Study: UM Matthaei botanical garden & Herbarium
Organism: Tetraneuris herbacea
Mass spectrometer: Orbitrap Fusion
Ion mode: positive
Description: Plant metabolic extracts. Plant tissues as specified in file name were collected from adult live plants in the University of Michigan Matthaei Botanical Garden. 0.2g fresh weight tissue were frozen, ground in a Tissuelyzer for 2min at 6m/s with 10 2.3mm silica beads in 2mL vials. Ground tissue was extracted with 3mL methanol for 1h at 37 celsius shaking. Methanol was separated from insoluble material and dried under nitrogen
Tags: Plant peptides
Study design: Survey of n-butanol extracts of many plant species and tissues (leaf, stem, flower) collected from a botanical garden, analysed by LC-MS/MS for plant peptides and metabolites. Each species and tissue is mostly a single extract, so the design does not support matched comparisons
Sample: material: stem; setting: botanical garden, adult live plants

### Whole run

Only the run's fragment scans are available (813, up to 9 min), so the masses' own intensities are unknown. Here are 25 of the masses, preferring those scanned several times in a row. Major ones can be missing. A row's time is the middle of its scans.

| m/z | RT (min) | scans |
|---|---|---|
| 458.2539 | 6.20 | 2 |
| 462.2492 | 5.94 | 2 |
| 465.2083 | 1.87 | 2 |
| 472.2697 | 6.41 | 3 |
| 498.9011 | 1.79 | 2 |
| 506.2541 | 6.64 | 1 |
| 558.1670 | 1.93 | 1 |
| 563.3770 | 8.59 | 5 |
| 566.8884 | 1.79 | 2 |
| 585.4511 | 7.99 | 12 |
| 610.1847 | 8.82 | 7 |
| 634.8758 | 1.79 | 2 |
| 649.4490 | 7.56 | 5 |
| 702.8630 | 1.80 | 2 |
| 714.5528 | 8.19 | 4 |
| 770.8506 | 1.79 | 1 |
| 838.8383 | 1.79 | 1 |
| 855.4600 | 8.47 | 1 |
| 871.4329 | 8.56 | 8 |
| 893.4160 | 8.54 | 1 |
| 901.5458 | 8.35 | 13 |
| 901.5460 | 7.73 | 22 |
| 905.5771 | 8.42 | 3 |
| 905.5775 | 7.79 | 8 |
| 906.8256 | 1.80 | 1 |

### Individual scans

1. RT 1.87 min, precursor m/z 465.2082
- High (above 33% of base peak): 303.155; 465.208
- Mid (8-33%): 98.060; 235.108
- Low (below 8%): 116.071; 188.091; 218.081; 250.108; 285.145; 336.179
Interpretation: [M+H]+ of C19H32N2O11; a weak lead is COC1=C(NC(CCC(N)=O)COC2OC(CO)C(O)C(O)C2O)CC(O)(CO)CC1=O or something close to it. Confidence 0.51.
Ranked candidates for C19H32N2O11 [M+H]+:
0.38 COC1=C(NC(CCC(N)=O)COC2OC(CO)C(O)C(O)C2O)CC(O)(CO)CC1=O
0.18 COC1=C(NC(CCC(N)=O)COC2C(CO)OC(O)C(O)C2O)CC(O)(CO)CC1=O
0.03 COC1=C(NC(CO)CCC(N)=O)CC(CO)(OC2C(CO)OC(O)C(O)C2O)CC1=O
0.41 not listed
Peak formulas, by exact mass:
465.208 C19H33N2O11+ (precursor)
303.155 C13H23N2O6+
285.145 C13H21N2O5+
250.108 C13H16NO4+
235.108 C12H15N2O3+
218.081 C12H12NO3+
116.071 C5H10NO2+
98.060 C5H8NO+

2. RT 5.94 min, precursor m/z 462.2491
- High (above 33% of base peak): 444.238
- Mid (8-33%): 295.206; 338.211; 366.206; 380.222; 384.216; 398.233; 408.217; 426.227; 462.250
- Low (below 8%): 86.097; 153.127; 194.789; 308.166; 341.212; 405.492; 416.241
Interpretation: C25H36NO7+; most likely C25H35NO7 as [M+H]+. No structure assigned. Confidence 0.73.
Peak formulas, by exact mass:
462.250 C25H36NO7+ (precursor)
444.238 C25H34NO6+ (H2O lost)
426.227 C25H32NO5+ (2 H2O lost)
408.217 C25H30NO4+ (3 H2O lost)
398.233 C24H32NO4+ (CH2O2 + H2O lost)
384.216 C23H30NO4+ (C2H6O3 lost)
380.222 C24H30NO3+
366.206 C23H28NO3+
341.212 C22H29O3+
338.211 C22H28NO2+
295.206 C21H27O+

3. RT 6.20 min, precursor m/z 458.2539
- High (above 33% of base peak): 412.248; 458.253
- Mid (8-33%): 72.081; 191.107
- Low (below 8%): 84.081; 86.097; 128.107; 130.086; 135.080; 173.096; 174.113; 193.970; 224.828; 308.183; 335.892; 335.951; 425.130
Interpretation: C26H36NO6+; most likely C26H35NO6 as [M+H]+. No structure assigned. Confidence 0.81.
Peak formulas, by exact mass:
458.253 C26H36NO6+ (precursor)
412.248 C25H34NO4+ (CH2O2 lost)
191.107 C12H15O2+
174.113 C8H16NO3+
173.096 C12H13O+
128.107 C7H14NO+
86.097 C5H12N+
72.081 C4H10N+

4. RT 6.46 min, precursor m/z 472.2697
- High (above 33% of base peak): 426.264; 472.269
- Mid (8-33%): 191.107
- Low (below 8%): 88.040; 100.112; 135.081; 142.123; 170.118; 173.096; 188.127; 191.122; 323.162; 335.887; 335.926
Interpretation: C27H38NO6+; most likely C27H37NO6 as [M+H]+. No structure assigned. Confidence 0.98.
Ranked candidates for C27H37NO6 [M+H]+:
0.10 CC(C)CC(NCC(O)COc1ccc(C(C)(C)c2ccc(OCC3CO3)cc2)cc1)C(=O)O (in silico)
0.90 not listed
Peak formulas, by exact mass:
472.269 C27H38NO6+ (precursor)
426.264 C26H36NO4+ (CH2O2 lost)
191.107 C12H15O2+
188.127 C9H18NO3+
173.096 C12H13O+
142.123 C8H16NO+
88.040 C3H6NO2+

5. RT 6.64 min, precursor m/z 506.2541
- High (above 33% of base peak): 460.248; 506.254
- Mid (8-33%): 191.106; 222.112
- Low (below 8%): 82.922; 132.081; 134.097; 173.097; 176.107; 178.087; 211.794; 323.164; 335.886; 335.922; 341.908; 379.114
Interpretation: C30H36NO6+; most likely C30H35NO6 as [M+H]+. No structure assigned. Confidence 0.96.
Ranked candidates for C30H35NO6 [M+H]+:
0.16 CC(C)(c1ccc(OCC(O)CNC(Cc2ccccc2)C(=O)O)cc1)c1ccc(OCC2CO2)cc1 (in silico)
0.84 not listed
Peak formulas, by exact mass:
506.254 C30H36NO6+ (precursor)
460.248 C29H34NO4+ (CH2O2 lost)
323.164 C21H23O3+
222.112 C12H16NO3+
191.106 C12H15O2+
178.087 C10H12NO2+
176.107 C11H14NO+
173.097 C12H13O+
134.097 C9H12N+
132.081 C9H10N+

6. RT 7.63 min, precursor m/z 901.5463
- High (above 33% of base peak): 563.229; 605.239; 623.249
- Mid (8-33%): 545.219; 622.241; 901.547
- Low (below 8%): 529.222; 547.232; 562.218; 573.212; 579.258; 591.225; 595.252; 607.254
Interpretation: [M+H]+ of C55H72N4O7; a weak lead is C=CC1=C(C)C2=NC1=CC1=NC(=C(CC)C1=CO)C=c1[nH]c3c(c1C)C(=O)C(O)(C(=O)OC)C=3C1=NC(=C2)C(C)C1CCC(=O)OCC=C(C)CCCC(C)CCCC(C)CCCC(C)C or something close to it. Confidence 0.51.
Peak formulas, by exact mass:
901.547 C55H73N4O7+ (precursor)
623.249 C35H35N4O7+
622.241 C35H34N4O7+•
605.239 C35H33N4O6+
573.212 C34H29N4O5+
563.229 C33H31N4O5+
545.219 C33H29N4O4+

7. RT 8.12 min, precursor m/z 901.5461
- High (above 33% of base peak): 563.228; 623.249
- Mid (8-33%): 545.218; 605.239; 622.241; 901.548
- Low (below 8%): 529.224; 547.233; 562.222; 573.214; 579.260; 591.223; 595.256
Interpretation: [M+H]+ of C55H72N4O7; a weak lead is C=CC1=C(C)C2=NC1=CC1=NC(=C(CC)C1=CO)C=c1[nH]c3c(c1C)C(=O)C(O)(C(=O)OC)C=3C1=NC(=C2)C(C)C1CCC(=O)OCC=C(C)CCCC(C)CCCC(C)CCCC(C)C or something close to it. Confidence 0.51.
Peak formulas, by exact mass:
901.548 C55H73N4O7+ (precursor)
623.249 C35H35N4O7+
622.241 C35H34N4O7+•
605.239 C35H33N4O6+
573.214 C34H29N4O5+
563.228 C33H31N4O5+
545.218 C33H29N4O4+

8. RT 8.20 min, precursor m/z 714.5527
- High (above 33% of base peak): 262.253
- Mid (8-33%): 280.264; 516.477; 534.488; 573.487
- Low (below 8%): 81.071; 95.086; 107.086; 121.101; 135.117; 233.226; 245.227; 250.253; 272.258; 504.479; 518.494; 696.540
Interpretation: A weak lead: HexCer 34:2;O3, C40H75NO9, [M+H]+. Confidence 0.63.
Peak formulas, by exact mass:
573.487 C37H65O4+
534.488 C34H64NO3+
516.477 C34H62NO2+
504.479 C33H62NO2+
280.264 C18H34NO+
272.258 C16H34NO2+
262.253 C18H32N+
250.253 C17H32N+
245.227 C18H29+
233.226 C17H29+

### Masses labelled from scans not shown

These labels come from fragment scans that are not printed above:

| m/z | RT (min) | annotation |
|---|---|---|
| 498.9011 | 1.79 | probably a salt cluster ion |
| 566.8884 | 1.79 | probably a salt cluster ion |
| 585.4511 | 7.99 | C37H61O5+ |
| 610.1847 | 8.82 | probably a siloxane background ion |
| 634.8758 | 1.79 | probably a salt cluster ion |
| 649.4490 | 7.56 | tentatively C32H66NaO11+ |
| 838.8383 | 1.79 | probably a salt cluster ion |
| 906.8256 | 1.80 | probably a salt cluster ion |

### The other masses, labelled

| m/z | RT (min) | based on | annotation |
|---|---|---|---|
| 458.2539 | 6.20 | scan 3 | probably C26H35NO6 [M+H]+ |
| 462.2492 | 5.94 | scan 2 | probably C25H35NO7 [M+H]+ |
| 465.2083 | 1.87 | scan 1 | tentatively COC1=C(NC(CCC(N)=O)COC2OC(CO)C(O)C(O)C2O)CC(O)(CO)CC1=O or an isomer, C19H32N2O11 [M+H]+ |
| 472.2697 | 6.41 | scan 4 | probably C27H37NO6 [M+H]+ |
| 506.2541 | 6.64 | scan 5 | probably C30H35NO6 [M+H]+ |
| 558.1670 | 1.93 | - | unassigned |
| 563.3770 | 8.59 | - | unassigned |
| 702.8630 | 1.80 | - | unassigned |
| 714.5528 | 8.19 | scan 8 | tentatively HexCer 34:2;O3, C40H75NO9 [M+H]+ |
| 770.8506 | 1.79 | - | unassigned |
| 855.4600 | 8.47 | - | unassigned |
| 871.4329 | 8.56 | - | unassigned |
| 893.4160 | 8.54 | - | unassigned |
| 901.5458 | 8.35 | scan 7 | tentatively C=CC1=C(C)C2=NC1=CC1=NC(=C(CC)C1=CO)C=c1[nH]c3c(c1C)C(=O)C(O)(C(=O)OC)C=3C1=NC(=C2)C(C)C1CCC(=O)OCC=C(C)CCCC(C)CCCC(C)CCCC(C)C or an isomer, C55H72N4O7 [M+H]+ |
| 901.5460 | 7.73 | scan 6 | tentatively C=CC1=C(C)C2=NC1=CC1=NC(=C(CC)C1=CO)C=c1[nH]c3c(c1C)C(=O)C(O)(C(=O)OC)C=3C1=NC(=C2)C(C)C1CCC(=O)OCC=C(C)CCCC(C)CCCC(C)CCCC(C)C or an isomer, C55H72N4O7 [M+H]+ |
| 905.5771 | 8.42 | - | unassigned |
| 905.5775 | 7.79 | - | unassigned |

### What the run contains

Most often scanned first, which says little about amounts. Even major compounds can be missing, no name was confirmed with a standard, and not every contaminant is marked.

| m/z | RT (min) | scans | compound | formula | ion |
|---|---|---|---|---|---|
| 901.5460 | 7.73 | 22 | tentatively C=CC1=C(C)C2=NC1=CC1=NC(=C(CC)C1=CO)C=c1[nH]c3c(c1C)C(=O)C(O)(C(=O)OC)C=3C1=NC(=C2)C(C)C1CCC(=O)OCC=C(C)CCCC(C)CCCC(C)CCCC(C)C or an isomer | C55H72N4O7 | [M+H]+ |
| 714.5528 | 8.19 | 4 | tentatively HexCer 34:2;O3 | C40H75NO9 | [M+H]+ |
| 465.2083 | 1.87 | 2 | tentatively COC1=C(NC(CCC(N)=O)COC2OC(CO)C(O)C(O)C2O)CC(O)(CO)CC1=O or an isomer | C19H32N2O11 | [M+H]+ |